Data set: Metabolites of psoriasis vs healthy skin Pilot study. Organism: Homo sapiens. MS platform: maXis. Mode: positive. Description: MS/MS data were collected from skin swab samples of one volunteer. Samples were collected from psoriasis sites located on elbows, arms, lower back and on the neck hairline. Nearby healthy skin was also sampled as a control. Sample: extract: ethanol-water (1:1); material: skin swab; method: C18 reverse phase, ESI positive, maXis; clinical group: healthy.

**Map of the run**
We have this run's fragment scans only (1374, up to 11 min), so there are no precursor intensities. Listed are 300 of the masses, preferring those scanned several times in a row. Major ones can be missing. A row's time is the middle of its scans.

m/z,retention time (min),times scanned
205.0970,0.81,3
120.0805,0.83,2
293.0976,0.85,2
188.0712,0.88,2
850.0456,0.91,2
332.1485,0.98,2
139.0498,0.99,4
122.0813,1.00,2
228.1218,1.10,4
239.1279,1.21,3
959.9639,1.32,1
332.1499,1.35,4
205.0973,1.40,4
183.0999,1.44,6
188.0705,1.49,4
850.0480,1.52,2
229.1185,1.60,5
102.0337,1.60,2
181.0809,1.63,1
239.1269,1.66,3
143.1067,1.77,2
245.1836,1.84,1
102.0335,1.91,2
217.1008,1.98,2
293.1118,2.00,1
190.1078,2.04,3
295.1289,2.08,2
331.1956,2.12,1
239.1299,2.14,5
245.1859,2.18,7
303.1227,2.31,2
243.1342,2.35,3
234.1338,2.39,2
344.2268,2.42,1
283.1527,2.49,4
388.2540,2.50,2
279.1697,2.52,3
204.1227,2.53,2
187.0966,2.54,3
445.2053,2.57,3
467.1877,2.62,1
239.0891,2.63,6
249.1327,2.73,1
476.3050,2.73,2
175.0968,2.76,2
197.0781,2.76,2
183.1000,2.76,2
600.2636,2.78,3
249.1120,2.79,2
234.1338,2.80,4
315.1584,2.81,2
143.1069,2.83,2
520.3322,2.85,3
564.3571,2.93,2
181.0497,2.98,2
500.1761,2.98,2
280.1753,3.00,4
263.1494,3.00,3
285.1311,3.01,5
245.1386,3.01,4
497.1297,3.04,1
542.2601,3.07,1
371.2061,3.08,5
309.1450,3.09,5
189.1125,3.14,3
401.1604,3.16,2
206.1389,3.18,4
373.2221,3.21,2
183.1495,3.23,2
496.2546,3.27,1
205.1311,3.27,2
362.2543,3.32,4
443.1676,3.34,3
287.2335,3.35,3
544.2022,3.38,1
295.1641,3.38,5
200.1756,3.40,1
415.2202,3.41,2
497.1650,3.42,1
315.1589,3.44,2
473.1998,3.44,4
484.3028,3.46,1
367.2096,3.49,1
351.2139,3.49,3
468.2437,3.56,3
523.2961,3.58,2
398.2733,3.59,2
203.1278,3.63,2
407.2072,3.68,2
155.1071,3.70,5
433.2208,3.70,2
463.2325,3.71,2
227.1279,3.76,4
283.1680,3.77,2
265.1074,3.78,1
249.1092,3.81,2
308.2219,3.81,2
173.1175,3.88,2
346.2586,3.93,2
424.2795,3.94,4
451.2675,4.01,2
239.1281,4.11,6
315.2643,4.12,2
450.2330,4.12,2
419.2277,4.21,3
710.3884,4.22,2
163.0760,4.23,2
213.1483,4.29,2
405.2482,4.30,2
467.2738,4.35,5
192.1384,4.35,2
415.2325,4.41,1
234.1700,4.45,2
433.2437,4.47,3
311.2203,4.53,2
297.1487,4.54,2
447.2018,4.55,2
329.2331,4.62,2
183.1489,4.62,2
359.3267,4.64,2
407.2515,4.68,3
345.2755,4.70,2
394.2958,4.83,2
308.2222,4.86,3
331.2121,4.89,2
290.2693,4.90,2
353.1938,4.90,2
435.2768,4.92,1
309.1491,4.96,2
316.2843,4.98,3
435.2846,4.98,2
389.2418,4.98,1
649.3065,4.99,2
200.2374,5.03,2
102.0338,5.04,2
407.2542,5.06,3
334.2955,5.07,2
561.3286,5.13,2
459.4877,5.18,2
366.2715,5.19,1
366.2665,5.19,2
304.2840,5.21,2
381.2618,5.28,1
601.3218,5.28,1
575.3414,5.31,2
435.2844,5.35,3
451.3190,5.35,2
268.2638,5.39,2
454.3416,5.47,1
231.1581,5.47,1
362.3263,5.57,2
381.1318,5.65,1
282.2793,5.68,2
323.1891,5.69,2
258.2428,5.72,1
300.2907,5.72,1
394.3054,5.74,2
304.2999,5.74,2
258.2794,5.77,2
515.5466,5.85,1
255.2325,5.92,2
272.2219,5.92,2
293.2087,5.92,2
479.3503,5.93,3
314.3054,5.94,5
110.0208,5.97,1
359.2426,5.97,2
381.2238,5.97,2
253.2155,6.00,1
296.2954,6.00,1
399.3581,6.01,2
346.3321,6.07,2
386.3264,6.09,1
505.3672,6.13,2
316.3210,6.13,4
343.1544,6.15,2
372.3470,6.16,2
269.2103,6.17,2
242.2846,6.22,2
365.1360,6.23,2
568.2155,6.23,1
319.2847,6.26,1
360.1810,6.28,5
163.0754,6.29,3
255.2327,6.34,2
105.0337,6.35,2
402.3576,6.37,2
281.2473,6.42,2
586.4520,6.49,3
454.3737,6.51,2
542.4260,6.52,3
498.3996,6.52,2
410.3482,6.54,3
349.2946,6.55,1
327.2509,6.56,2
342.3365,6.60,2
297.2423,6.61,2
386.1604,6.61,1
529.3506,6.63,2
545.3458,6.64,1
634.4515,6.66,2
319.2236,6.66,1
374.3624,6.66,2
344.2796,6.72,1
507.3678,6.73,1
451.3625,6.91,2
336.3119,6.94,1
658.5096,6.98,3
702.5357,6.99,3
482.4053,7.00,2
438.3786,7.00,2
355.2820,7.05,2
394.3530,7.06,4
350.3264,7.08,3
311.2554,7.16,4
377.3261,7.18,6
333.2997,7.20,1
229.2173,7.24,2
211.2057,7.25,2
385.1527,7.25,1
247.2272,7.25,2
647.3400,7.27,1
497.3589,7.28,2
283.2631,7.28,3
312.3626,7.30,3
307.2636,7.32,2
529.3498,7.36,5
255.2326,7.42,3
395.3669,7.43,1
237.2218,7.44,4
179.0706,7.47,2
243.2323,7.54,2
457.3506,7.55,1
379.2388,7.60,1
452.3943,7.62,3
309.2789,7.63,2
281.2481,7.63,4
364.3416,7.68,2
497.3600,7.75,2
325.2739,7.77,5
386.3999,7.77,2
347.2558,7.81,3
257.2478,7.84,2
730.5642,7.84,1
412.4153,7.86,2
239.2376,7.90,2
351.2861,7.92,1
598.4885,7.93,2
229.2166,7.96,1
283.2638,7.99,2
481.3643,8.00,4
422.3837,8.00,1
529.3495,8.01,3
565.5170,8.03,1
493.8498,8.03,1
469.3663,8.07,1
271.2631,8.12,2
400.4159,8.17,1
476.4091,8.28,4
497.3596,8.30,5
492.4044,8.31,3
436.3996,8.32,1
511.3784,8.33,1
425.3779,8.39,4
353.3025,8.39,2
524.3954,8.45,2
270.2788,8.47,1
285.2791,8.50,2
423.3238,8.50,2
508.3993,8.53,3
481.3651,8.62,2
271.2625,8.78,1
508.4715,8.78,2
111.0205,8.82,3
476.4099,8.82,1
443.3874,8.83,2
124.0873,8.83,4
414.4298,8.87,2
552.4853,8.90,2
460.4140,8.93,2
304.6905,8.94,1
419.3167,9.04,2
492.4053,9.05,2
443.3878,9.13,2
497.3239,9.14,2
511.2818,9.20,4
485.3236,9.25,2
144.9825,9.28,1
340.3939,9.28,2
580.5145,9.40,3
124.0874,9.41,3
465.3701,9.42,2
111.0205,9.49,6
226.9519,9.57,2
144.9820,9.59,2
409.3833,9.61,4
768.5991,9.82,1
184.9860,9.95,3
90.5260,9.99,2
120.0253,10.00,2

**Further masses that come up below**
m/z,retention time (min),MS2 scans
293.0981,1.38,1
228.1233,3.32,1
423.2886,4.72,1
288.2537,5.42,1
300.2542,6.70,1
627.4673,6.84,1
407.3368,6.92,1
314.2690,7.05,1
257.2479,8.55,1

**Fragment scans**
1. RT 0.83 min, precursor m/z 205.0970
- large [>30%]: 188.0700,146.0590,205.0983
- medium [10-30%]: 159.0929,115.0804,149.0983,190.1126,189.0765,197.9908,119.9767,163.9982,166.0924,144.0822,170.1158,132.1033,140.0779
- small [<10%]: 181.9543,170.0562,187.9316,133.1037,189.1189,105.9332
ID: Precursor loses NH3 to 188.0700. Likely formula C11H12N2O2 ([M+H]+, ion C11H13N2O2+).

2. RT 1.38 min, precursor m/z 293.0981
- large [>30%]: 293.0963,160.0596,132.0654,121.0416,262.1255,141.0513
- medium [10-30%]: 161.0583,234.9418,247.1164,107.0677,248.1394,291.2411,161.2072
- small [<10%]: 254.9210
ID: Peaks explained: 160.0596 C6H10NO4+, 141.0513 C2H9N2O5+, 132.0654 C5H10NO3+. Tentatively EDTA, O=C(O)CN(CCN(CC(=O)O)CC(=O)O)CC(=O)O (C10H16N2O8, [M+H]+).

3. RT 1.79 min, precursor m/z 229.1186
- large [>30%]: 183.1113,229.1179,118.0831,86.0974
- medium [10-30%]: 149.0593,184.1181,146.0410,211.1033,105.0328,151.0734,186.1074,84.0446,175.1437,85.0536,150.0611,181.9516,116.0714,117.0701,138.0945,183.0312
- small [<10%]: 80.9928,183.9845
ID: Assigned product ions: 149.0593 C9H9O2+, 117.0701 C9H9+, 116.0714 C5H10NO2+, 105.0328 C7H5O+, 84.0446 C4H6NO+. Likely formula C10H16N2O4 ([M+H]+, ion C10H17N2O4+).

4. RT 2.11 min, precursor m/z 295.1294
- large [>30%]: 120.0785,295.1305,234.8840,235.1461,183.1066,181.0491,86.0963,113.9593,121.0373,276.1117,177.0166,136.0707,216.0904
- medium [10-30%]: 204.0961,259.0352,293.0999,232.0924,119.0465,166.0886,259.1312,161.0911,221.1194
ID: Peaks explained: 181.0491 C9H9O4+, 161.0911 C6H13N2O3+, 86.0963 C5H12N+. Likely formula C14H18N2O5 ([M+H]+, ion C14H19N2O5+).

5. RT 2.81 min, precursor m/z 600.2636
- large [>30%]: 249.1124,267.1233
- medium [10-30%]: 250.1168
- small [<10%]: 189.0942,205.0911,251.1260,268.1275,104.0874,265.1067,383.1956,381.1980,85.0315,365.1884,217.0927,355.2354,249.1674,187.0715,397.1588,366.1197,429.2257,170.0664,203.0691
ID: Assigned ions: 267.1233 C14H19O5+, 249.1124 C14H17O4+. Likely Lyoniresinol 9'-glucoside, COc1cc(C2c3c(cc(OC)c(O)c3OC)CC(CO)C2COC2OC(CO)C(O)C(O)C2O)cc(OC)c1O or a close isomer (C28H38O13, [M+NH4]+).
Possible structures for C28H38O13 [M+NH4]+ (probability): Lyoniresinol 9'-glucoside, COc1cc(C2c3c(cc(OC)c(O)c3OC)CC(CO)C2COC2OC(CO)C(O)C(O)C2O)cc(OC)c1O 0.32 | Lyoniresinol 9-glucoside, COc1cc(C2c3c(cc(OC)c(O)c3OC)CC(COC3OC(CO)C(O)C(O)C3O)C2CO)cc(OC)c1O 0.11 | COc1cc(C2c3c(cc(OC)c(OC)c3O)CC(COC3OC(CO)C(O)C(O)C3O)C2CO)cc(O)c1OC 0.04 | not listed 0.53

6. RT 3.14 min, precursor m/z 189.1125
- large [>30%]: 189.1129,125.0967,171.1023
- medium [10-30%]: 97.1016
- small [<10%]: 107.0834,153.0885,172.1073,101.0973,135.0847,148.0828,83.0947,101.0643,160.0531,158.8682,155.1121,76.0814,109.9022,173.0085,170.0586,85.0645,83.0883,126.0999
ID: Precursor loses H2O to 171.1023, CH2O2 + H2O to 125.0967. Likely formula C9H16O4 ([M+H]+, ion C9H17O4+). A better scan would help confirm this.
Possible structures for C9H16O4 [M+H]+ (probability): Azelaic acid, O=C(O)CCCCCCCC(=O)O 0.36 | not listed 0.64

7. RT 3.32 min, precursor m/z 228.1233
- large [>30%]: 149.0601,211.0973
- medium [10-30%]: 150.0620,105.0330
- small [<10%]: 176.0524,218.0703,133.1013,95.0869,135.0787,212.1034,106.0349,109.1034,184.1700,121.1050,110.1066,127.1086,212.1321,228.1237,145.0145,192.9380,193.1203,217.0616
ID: Precursor loses NH3 to 211.0973. [M+NH4]+ of C11H14O4, probably 2-(2-Hydroxyethoxy)ethyl benzoate, O=C(OCCOCCO)c1ccccc1. A better scan would help confirm this.
Possible structures for C11H14O4 [M+NH4]+ (probability): 2-(2-Hydroxyethoxy)ethyl benzoate, O=C(OCCOCCO)c1ccccc1 0.71 | not listed 0.29

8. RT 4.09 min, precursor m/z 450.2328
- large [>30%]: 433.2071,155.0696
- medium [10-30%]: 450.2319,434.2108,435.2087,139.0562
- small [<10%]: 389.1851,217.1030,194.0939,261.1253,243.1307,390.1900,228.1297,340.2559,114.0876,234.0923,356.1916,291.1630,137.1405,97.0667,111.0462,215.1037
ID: Tentatively 1,4,7,14,17,20-hexaoxacyclohexacosane-8,13,21,26-tetrone, O=C1CCCCC(=O)OCCOCCOC(=O)CCCCC(=O)OCCOCCO1 (C20H32O10, [M+NH4]+). Class: Carboxylic acids and derivatives. A better scan would help confirm this.
Possible structures for C20H32O10 [M+NH4]+ (probability): 1,4,7,14,17,20-hexaoxacyclohexacosane-8,13,21,26-tetrone, O=C1CCCCC(=O)OCCOCCOC(=O)CCCCC(=O)OCCOCCO1 0.66 | not listed 0.34

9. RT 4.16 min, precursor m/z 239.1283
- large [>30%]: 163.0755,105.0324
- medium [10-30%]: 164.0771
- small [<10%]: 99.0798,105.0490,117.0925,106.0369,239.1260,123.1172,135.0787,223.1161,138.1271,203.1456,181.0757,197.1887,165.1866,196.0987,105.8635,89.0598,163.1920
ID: Likely formula C13H18O4 ([M+H]+, ion C13H19O4+). A better scan would help confirm this.
Possible structures for C13H18O4 [M+H]+ (probability): 1-(2-hydroxypropoxy)propan-2-yl benzoate, CC(O)COCC(C)OC(=O)c1ccccc1 0.17 | 1-(1-hydroxypropan-2-yloxy)propan-2-yl benzoate, CC(CO)OCC(C)OC(=O)c1ccccc1 0.08 | 2-(2-hydroxypropoxy)propyl benzoate, CC(O)COC(C)COC(=O)c1ccccc1 0.08 | 3-(3-hydroxypropoxy)propyl benzoate, O=C(OCCCOCCCO)c1ccccc1 0.05 | 2-(1-hydroxypropan-2-yloxy)propyl benzoate, CC(CO)OC(C)COC(=O)c1ccccc1 0.04 | not listed 0.58

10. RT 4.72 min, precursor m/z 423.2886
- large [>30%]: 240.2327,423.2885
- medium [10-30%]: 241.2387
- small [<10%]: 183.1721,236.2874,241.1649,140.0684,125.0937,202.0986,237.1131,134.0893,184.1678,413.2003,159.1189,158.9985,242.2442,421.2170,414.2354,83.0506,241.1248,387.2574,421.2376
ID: Likely CCCCCCCCCCCC(=O)NCCC[N+](C)(C)CC(O)CS(=O)(=O)[O-] or a close isomer (C20H42N2O5S, [M+H]+).

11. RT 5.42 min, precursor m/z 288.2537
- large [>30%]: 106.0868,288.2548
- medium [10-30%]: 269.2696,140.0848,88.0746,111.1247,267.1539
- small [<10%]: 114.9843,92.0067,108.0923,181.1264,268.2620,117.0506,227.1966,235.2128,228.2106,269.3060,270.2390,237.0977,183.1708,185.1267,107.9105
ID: Tentatively Lauryl diethanolamide, CCCCCCCCCCCC(=O)N(CCO)CCO or a related isomer (C16H33NO3, [M+H]+).

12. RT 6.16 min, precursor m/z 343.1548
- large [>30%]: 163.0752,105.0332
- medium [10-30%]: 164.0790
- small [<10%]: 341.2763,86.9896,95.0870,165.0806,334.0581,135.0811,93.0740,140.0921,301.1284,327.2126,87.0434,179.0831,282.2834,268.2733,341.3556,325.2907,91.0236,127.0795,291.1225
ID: Tentatively Di(propylene glycol) dibenzoate, CC(COCC(C)OC(=O)c1ccccc1)OC(=O)c1ccccc1 or a related isomer (C20H22O5, [M+H]+). A better scan would help confirm this.
Possible structures for C20H22O5 [M+H]+ (probability): Di(propylene glycol) dibenzoate, CC(COCC(C)OC(=O)c1ccccc1)OC(=O)c1ccccc1 0.39 | 2-(2-benzoyloxypropoxy)propyl benzoate, CC(COC(=O)c1ccccc1)OCC(C)OC(=O)c1ccccc1 0.06 | 3-(3-benzoyloxypropoxy)propyl benzoate, O=C(OCCCOCCCOC(=O)c1ccccc1)c1ccccc1 0.05 | not listed 0.50

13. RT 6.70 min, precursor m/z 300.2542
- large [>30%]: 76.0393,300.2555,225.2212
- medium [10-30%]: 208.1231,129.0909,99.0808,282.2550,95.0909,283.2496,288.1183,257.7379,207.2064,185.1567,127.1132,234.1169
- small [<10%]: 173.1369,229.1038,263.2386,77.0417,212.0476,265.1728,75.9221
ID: Precursor loses C2H5NO2 to 225.2212. Tentatively Gly-C15:0, CCCCCCCCCCCCCCC(=O)NCC(=O)O or a related isomer (C17H33NO3, [M+H]+).

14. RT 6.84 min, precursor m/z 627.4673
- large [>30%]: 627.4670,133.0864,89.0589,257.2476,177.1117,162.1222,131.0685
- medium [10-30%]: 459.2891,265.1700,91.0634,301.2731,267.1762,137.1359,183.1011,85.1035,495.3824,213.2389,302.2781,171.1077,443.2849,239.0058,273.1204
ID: Assigned ions: 257.2476 C16H33O2+, 133.0864 C6H13O3+, 89.0589 C4H9O2+. Tentatively CCCCCCCCCCCCOCCOCCOCCOCCOCCOCCOCCOCCOCCOCCO or a related isomer (C32H66O11, [M+H]+). Some main peaks are unassigned, so the spectrum may be mixed.

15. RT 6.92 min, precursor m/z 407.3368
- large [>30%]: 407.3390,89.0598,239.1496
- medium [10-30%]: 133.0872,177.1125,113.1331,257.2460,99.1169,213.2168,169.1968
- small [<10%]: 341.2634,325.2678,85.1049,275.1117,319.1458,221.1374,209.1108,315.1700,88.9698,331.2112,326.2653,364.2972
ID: Peaks explained: 239.1496 C10H23O6+, 113.1331 C8H17+, 99.1169 C7H15+. Tentatively Laureth-5, CCCCCCCCCCCCOCCOCCOCCOCCOCCO or a related isomer (C22H46O6, [M+H]+).

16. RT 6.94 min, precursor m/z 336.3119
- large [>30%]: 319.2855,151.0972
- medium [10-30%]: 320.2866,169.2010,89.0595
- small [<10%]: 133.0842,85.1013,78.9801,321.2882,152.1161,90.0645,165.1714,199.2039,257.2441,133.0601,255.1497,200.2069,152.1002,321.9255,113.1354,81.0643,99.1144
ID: Precursor loses NH3 to 319.2855. Likely Triethylene Glycol Monododecyl Ether, CCCCCCCCCCCCOCCOCCOCCO or a close isomer (C18H38O4, [M+NH4]+). A better scan would help confirm this.

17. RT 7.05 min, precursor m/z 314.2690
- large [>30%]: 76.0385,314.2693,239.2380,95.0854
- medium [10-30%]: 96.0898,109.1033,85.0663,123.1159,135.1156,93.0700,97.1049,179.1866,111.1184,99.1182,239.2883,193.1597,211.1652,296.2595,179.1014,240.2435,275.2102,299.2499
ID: Fragment formulas: 123.1159 C9H15+, 95.0854 C7H11+, 76.0385 C2H6NO2+. Tentatively N-palmitoylglycine, CCCCCCCCCCCCCCCC(=O)NCC(=O)O or a related isomer (C18H35NO3, [M+H]+).

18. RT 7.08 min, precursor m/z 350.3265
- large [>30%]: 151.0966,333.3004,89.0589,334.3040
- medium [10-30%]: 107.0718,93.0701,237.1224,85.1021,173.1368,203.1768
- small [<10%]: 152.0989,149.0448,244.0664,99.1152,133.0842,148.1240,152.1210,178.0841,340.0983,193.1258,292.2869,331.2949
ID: Precursor loses NH3 to 333.3004. Assigned product ions: 333.3004 C19H41O4+, 151.0966 C6H15O4+, 93.0701 C7H9+. Likely formula C19H40O4 ([M+NH4]+, ion C19H44NO4+). Class: Organooxygen compounds.
Possible structures for C19H40O4 [M+NH4]+ (probability): 2-[2-(2-tridecoxyethoxy)ethoxy]ethanol, CCCCCCCCCCCCCOCCOCCOCCO 0.45 | not listed 0.55

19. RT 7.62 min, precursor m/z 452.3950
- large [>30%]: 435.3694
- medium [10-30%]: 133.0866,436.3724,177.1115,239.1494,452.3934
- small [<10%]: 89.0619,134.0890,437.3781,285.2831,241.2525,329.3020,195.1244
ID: Assigned product ions: 435.3694 C24H51O6+, 239.1494 C10H23O6+. Tentatively CCCCCCCCCCCCCCOCCOCCOCCOCCOCCO or a related isomer (C24H50O6, [M+NH4]+).

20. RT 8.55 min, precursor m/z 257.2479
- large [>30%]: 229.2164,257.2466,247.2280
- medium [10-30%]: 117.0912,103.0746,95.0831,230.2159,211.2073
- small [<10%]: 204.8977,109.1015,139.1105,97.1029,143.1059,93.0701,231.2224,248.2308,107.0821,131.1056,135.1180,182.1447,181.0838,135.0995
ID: Precursor loses C2H4 to 229.2164. Peaks explained: 229.2164 C14H29O2+, 143.1059 C8H15O2+, 117.0912 C6H13O2+, 109.1015 C8H13+, 103.0746 C5H11O2+, 93.0701 C7H9+. Tentatively Ethyl myristate, CCCCCCCCCCCCCC(=O)OCC or a related isomer (C16H32O2, [M+H]+). Class: Fatty Acyls.

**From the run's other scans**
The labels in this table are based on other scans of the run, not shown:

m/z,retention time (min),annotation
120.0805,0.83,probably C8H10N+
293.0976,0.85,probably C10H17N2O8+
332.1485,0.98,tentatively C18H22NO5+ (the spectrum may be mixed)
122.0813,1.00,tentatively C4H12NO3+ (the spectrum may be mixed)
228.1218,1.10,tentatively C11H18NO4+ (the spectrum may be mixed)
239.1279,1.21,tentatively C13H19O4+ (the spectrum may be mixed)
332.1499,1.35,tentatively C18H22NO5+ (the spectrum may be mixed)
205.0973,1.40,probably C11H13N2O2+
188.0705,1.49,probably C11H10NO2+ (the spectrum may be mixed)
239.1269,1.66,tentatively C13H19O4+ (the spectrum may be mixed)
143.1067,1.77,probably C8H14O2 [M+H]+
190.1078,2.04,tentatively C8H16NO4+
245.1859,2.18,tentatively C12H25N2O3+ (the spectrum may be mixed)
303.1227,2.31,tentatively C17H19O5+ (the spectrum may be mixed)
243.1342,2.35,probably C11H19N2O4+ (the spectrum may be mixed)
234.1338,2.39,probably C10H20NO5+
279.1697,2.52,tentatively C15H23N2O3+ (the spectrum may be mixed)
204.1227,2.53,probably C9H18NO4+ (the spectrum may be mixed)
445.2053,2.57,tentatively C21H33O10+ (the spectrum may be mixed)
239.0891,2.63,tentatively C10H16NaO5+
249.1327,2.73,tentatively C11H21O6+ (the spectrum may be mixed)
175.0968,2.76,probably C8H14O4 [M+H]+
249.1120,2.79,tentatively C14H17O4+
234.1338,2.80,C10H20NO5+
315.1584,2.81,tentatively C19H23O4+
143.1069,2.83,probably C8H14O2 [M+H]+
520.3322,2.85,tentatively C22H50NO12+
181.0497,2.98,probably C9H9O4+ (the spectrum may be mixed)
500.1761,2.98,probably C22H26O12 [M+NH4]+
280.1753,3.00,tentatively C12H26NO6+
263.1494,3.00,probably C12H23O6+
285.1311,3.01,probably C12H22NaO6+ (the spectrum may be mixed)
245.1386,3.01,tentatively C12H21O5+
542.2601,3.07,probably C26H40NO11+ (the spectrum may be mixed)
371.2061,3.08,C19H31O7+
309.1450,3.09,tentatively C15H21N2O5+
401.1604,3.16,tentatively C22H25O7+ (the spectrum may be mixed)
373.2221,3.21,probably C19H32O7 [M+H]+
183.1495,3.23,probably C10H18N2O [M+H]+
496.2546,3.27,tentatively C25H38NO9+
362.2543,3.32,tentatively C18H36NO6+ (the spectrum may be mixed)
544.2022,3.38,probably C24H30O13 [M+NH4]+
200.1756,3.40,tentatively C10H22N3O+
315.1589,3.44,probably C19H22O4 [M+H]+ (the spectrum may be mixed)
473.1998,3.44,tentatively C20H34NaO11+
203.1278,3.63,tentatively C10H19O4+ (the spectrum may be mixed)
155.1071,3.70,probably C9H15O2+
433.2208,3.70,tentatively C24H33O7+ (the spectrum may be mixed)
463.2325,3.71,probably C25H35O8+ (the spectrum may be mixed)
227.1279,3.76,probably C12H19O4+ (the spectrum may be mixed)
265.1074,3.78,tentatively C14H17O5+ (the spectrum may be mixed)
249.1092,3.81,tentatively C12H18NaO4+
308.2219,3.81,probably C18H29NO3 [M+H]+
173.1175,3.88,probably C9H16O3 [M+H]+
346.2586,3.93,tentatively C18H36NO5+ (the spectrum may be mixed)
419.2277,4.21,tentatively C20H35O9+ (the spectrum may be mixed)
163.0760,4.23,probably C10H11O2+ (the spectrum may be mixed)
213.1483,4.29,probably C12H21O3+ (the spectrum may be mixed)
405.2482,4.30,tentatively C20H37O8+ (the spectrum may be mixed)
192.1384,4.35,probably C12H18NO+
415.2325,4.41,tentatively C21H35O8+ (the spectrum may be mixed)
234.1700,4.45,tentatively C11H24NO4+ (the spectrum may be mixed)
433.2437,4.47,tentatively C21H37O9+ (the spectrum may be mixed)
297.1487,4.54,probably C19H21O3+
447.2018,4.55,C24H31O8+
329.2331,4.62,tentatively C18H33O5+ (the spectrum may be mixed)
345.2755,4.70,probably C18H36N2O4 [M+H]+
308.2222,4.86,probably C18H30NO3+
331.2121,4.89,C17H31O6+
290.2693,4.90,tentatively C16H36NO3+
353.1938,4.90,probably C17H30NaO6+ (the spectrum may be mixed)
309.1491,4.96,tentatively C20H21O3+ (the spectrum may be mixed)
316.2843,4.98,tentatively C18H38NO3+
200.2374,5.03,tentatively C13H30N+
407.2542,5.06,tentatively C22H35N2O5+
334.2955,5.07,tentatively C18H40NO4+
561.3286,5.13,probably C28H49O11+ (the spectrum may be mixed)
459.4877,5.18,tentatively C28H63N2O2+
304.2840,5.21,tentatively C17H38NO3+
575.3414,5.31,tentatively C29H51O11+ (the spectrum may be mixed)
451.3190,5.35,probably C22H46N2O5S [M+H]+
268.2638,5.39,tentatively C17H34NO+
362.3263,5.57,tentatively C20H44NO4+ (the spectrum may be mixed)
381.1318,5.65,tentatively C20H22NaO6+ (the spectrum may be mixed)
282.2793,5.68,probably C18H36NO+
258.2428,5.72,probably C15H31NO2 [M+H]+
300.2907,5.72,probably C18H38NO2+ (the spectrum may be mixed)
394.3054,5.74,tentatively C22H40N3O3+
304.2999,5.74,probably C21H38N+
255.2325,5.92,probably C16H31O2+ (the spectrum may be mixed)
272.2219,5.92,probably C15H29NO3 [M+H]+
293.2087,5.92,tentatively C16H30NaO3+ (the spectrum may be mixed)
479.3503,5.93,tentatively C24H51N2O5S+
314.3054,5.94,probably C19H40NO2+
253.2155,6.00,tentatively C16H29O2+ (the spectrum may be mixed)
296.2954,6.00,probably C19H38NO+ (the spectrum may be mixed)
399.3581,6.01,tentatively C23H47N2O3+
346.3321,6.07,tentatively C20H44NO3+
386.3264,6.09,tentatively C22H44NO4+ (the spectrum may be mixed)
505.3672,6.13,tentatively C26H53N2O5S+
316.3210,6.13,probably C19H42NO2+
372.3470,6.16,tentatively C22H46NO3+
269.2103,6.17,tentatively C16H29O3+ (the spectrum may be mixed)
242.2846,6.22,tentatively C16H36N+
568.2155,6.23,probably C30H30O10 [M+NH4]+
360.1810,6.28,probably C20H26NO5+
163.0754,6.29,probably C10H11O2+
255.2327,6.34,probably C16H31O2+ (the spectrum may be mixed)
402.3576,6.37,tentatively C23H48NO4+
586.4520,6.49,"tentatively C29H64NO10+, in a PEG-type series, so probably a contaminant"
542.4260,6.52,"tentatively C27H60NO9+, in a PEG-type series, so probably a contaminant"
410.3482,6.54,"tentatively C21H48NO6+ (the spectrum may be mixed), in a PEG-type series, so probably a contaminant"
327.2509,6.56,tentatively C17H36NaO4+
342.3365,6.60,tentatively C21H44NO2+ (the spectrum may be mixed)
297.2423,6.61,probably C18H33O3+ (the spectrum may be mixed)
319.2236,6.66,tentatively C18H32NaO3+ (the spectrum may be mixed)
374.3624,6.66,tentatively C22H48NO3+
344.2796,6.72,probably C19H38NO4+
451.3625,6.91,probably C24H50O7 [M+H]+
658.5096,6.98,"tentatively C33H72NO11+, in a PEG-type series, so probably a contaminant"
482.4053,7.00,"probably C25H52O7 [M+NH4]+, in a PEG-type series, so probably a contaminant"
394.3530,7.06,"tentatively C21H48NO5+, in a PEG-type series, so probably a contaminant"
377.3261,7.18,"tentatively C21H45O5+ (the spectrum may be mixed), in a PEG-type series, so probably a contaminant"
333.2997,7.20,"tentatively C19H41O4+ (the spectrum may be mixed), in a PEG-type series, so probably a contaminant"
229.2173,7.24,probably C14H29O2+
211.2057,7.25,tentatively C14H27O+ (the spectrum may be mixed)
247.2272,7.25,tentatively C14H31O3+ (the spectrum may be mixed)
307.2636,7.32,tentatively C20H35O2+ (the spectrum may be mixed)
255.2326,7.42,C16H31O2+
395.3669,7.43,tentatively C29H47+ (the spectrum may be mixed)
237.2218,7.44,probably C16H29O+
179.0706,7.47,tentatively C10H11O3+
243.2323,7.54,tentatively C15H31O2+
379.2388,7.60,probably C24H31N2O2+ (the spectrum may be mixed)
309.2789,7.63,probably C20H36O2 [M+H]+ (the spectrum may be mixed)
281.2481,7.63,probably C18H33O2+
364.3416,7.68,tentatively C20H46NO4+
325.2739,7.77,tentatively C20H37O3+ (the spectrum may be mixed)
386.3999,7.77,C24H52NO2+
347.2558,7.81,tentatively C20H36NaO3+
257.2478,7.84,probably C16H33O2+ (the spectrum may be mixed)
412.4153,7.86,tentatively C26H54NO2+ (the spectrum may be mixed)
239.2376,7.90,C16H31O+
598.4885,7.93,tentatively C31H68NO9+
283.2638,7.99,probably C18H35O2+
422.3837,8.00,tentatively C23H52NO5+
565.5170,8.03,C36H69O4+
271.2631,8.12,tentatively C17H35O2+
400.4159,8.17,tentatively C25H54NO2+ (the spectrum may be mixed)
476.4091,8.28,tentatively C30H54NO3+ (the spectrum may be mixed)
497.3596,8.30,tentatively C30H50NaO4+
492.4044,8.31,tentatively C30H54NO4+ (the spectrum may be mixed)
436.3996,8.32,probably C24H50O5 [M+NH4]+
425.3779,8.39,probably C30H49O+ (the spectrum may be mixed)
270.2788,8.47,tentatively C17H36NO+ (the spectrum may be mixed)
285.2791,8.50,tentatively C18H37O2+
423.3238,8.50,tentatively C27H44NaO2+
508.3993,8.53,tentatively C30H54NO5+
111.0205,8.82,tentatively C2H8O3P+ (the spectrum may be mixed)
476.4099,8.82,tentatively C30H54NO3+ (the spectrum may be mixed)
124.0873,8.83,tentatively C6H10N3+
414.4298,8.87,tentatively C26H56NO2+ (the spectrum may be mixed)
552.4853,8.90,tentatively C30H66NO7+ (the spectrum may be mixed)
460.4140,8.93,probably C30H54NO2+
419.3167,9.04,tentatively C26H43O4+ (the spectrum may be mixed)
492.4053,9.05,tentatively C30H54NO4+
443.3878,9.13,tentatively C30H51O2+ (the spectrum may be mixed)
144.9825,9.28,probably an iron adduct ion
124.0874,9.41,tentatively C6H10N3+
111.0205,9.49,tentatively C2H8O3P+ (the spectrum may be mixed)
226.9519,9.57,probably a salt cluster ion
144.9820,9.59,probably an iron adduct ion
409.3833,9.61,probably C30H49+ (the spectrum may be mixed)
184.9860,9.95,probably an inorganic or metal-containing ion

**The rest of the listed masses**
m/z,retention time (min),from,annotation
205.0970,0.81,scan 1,probably C11H12N2O2 [M+H]+
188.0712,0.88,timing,probably [M+H-NH3]+ of the molecule that gives 205.0970 (C11H12N2O2)
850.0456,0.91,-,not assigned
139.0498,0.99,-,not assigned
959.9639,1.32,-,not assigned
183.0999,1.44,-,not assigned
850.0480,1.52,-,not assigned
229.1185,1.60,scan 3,probably C10H16N2O4 [M+H]+
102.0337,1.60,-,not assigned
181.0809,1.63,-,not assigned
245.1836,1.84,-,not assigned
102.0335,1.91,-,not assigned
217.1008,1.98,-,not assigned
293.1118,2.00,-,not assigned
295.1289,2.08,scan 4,probably C14H18N2O5 [M+H]+
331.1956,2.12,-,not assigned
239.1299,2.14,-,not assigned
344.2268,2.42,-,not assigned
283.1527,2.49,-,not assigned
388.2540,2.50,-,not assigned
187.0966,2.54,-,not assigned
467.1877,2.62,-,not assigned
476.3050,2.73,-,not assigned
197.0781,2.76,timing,probably [M+Na]+ of the molecule that gives 175.0968 (C8H14O4)
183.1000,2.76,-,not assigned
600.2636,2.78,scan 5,"likely Lyoniresinol 9'-glucoside or an isomer, C28H38O13 [M+NH4]+"
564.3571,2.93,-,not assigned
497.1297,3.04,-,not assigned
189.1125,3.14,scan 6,probably C9H16O4 [M+H]+
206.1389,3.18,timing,probably [M+NH4]+ of the molecule that gives 189.1125 (C9H16O4)
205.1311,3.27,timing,probably [M+Na]+ of the molecule that gives 183.1495 (C10H18N2O)
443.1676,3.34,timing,"probably [2M+Na]+ of the molecule that gives 228.1233 (likely 2-(2-Hydroxyethoxy)ethyl benzoate), usually a lab contaminant"
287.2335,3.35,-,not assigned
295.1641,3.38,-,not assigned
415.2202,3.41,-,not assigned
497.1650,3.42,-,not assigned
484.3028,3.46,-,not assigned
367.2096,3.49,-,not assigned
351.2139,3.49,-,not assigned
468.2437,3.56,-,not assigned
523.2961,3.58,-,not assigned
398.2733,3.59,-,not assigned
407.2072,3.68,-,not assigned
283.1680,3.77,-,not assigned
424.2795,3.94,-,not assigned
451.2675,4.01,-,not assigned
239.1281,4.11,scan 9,probably C13H18O4 [M+H]+
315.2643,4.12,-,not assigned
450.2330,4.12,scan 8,"tentatively 1,4,7,14,17,20-hexaoxacyclohexacosane-8,13,21,26-tetrone, C20H32O10 [M+NH4]+, usually a lab contaminant"
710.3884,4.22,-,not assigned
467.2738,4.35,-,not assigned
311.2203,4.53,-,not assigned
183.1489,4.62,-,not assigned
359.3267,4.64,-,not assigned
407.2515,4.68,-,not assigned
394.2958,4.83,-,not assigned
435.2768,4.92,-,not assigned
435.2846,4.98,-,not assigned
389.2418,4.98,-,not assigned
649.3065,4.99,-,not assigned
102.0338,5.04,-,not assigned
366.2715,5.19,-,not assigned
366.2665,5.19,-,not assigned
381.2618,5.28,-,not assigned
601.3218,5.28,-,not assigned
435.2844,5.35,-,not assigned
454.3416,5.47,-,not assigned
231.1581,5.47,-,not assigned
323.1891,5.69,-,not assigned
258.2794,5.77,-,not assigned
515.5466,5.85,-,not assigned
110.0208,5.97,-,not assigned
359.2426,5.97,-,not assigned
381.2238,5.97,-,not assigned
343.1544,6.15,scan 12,"tentatively Di(propylene glycol) dibenzoate or an isomer, C20H22O5 [M+H]+, usually a lab contaminant"
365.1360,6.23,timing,"probably [M+Na]+ of the molecule that gives 343.1544 (tentatively Di(propylene glycol) dibenzoate or an isomer), usually a lab contaminant"
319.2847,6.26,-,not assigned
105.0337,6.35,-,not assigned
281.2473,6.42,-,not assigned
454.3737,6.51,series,"probably a PEG-type polymer or detergent, in a series with steps of C2H4O"
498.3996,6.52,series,"probably a PEG-type polymer or detergent, in a series with steps of C2H4O"
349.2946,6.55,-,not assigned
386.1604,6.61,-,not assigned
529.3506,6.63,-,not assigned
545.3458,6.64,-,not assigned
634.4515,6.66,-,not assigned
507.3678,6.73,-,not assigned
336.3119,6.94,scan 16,"likely Triethylene Glycol Monododecyl Ether or an isomer, C18H38O4 [M+NH4]+, usually a lab contaminant"
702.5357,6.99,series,"probably a PEG-type polymer or detergent, in a series with steps of C2H4O"
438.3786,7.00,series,"probably a PEG-type polymer or detergent, in a series with steps of C2H4O"
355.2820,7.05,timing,"probably [M+Na]+ of the molecule that gives 350.3264 (C19H40O4), in a PEG-type series, so probably a contaminant"
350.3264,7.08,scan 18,"probably C19H40O4 [M+NH4]+, in a PEG-type series, so probably a contaminant"
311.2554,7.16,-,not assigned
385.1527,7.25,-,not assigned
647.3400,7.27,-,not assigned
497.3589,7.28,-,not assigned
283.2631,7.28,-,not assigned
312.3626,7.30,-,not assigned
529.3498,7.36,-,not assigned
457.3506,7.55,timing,"probably [M+Na]+ of the molecule that gives 452.3943 (tentatively CCCCCCCCCCCCCCOCCOCCOCCOCCOCCO or an isomer), usually a lab contaminant"
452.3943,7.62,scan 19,"tentatively CCCCCCCCCCCCCCOCCOCCOCCOCCOCCO or an isomer, C24H50O6 [M+NH4]+, usually a lab contaminant"
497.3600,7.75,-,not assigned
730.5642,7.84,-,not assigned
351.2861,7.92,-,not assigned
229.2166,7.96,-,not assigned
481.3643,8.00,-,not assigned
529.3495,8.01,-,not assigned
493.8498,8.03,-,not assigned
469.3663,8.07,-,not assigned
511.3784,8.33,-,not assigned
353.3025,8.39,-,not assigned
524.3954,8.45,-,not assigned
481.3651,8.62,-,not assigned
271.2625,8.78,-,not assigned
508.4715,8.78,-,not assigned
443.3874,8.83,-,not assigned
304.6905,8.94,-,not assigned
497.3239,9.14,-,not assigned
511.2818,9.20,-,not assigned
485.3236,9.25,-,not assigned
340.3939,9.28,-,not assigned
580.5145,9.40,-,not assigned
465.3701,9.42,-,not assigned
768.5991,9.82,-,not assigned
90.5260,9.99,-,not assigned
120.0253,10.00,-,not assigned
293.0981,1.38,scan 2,"tentatively EDTA, C10H16N2O8 [M+H]+, usually a lab contaminant"
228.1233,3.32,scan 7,"likely 2-(2-Hydroxyethoxy)ethyl benzoate, C11H14O4 [M+NH4]+, usually a lab contaminant"
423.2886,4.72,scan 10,"likely CCCCCCCCCCCC(=O)NCCC[N+](C)(C)CC(O)CS(=O)(=O)[O-] or an isomer, C20H42N2O5S [M+H]+, usually a lab contaminant"
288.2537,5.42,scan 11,"tentatively Lauryl diethanolamide or an isomer, C16H33NO3 [M+H]+, usually a lab contaminant"
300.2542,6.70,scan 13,"tentatively Gly-C15:0 or an isomer, C17H33NO3 [M+H]+"
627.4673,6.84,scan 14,"tentatively CCCCCCCCCCCCOCCOCCOCCOCCOCCOCCOCCOCCOCCOCCO or an isomer, C32H66O11 [M+H]+ (the spectrum may be mixed), usually a lab contaminant"
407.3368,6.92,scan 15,"tentatively Laureth-5 or an isomer, C22H46O6 [M+H]+, usually a lab contaminant"
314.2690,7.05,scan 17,"tentatively N-palmitoylglycine or an isomer, C18H35NO3 [M+H]+"
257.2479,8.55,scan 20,"tentatively Ethyl myristate or an isomer, C16H32O2 [M+H]+"

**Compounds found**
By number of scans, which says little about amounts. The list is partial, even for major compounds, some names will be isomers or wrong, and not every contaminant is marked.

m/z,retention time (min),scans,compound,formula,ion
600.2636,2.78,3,likely Lyoniresinol 9'-glucoside or an isomer,C28H38O13,[M+NH4]+
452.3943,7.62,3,"tentatively CCCCCCCCCCCCCCOCCOCCOCCOCCOCCO or an isomer, usually a lab contaminant",C24H50O6,[M+NH4]+
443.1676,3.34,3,"likely 2-(2-Hydroxyethoxy)ethyl benzoate, usually a lab contaminant",C11H14O4,probably [2M+Na]+
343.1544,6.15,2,"tentatively Di(propylene glycol) dibenzoate or an isomer, usually a lab contaminant",C20H22O5,[M+H]+
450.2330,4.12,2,"tentatively 1,4,7,14,17,20-hexaoxacyclohexacosane-8,13,21,26-tetrone, usually a lab contaminant",C20H32O10,[M+NH4]+
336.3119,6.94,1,"likely Triethylene Glycol Monododecyl Ether or an isomer, usually a lab contaminant",C18H38O4,[M+NH4]+
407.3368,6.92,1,"tentatively Laureth-5 or an isomer, usually a lab contaminant",C22H46O6,[M+H]+
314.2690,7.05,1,tentatively N-palmitoylglycine or an isomer,C18H35NO3,[M+H]+
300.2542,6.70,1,tentatively Gly-C15:0 or an isomer,C17H33NO3,[M+H]+
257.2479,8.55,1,tentatively Ethyl myristate or an isomer,C16H32O2,[M+H]+
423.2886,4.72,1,"likely CCCCCCCCCCCC(=O)NCCC[N+](C)(C)CC(O)CS(=O)(=O)[O-] or an isomer, usually a lab contaminant",C20H42N2O5S,[M+H]+
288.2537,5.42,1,"tentatively Lauryl diethanolamide or an isomer, usually a lab contaminant",C16H33NO3,[M+H]+
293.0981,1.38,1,"tentatively EDTA, usually a lab contaminant",C10H16N2O8,[M+H]+
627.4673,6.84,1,"tentatively CCCCCCCCCCCCOCCOCCOCCOCCOCCOCCOCCOCCOCCOCCO or an isomer (the spectrum may be mixed), usually a lab contaminant",C32H66O11,[M+H]+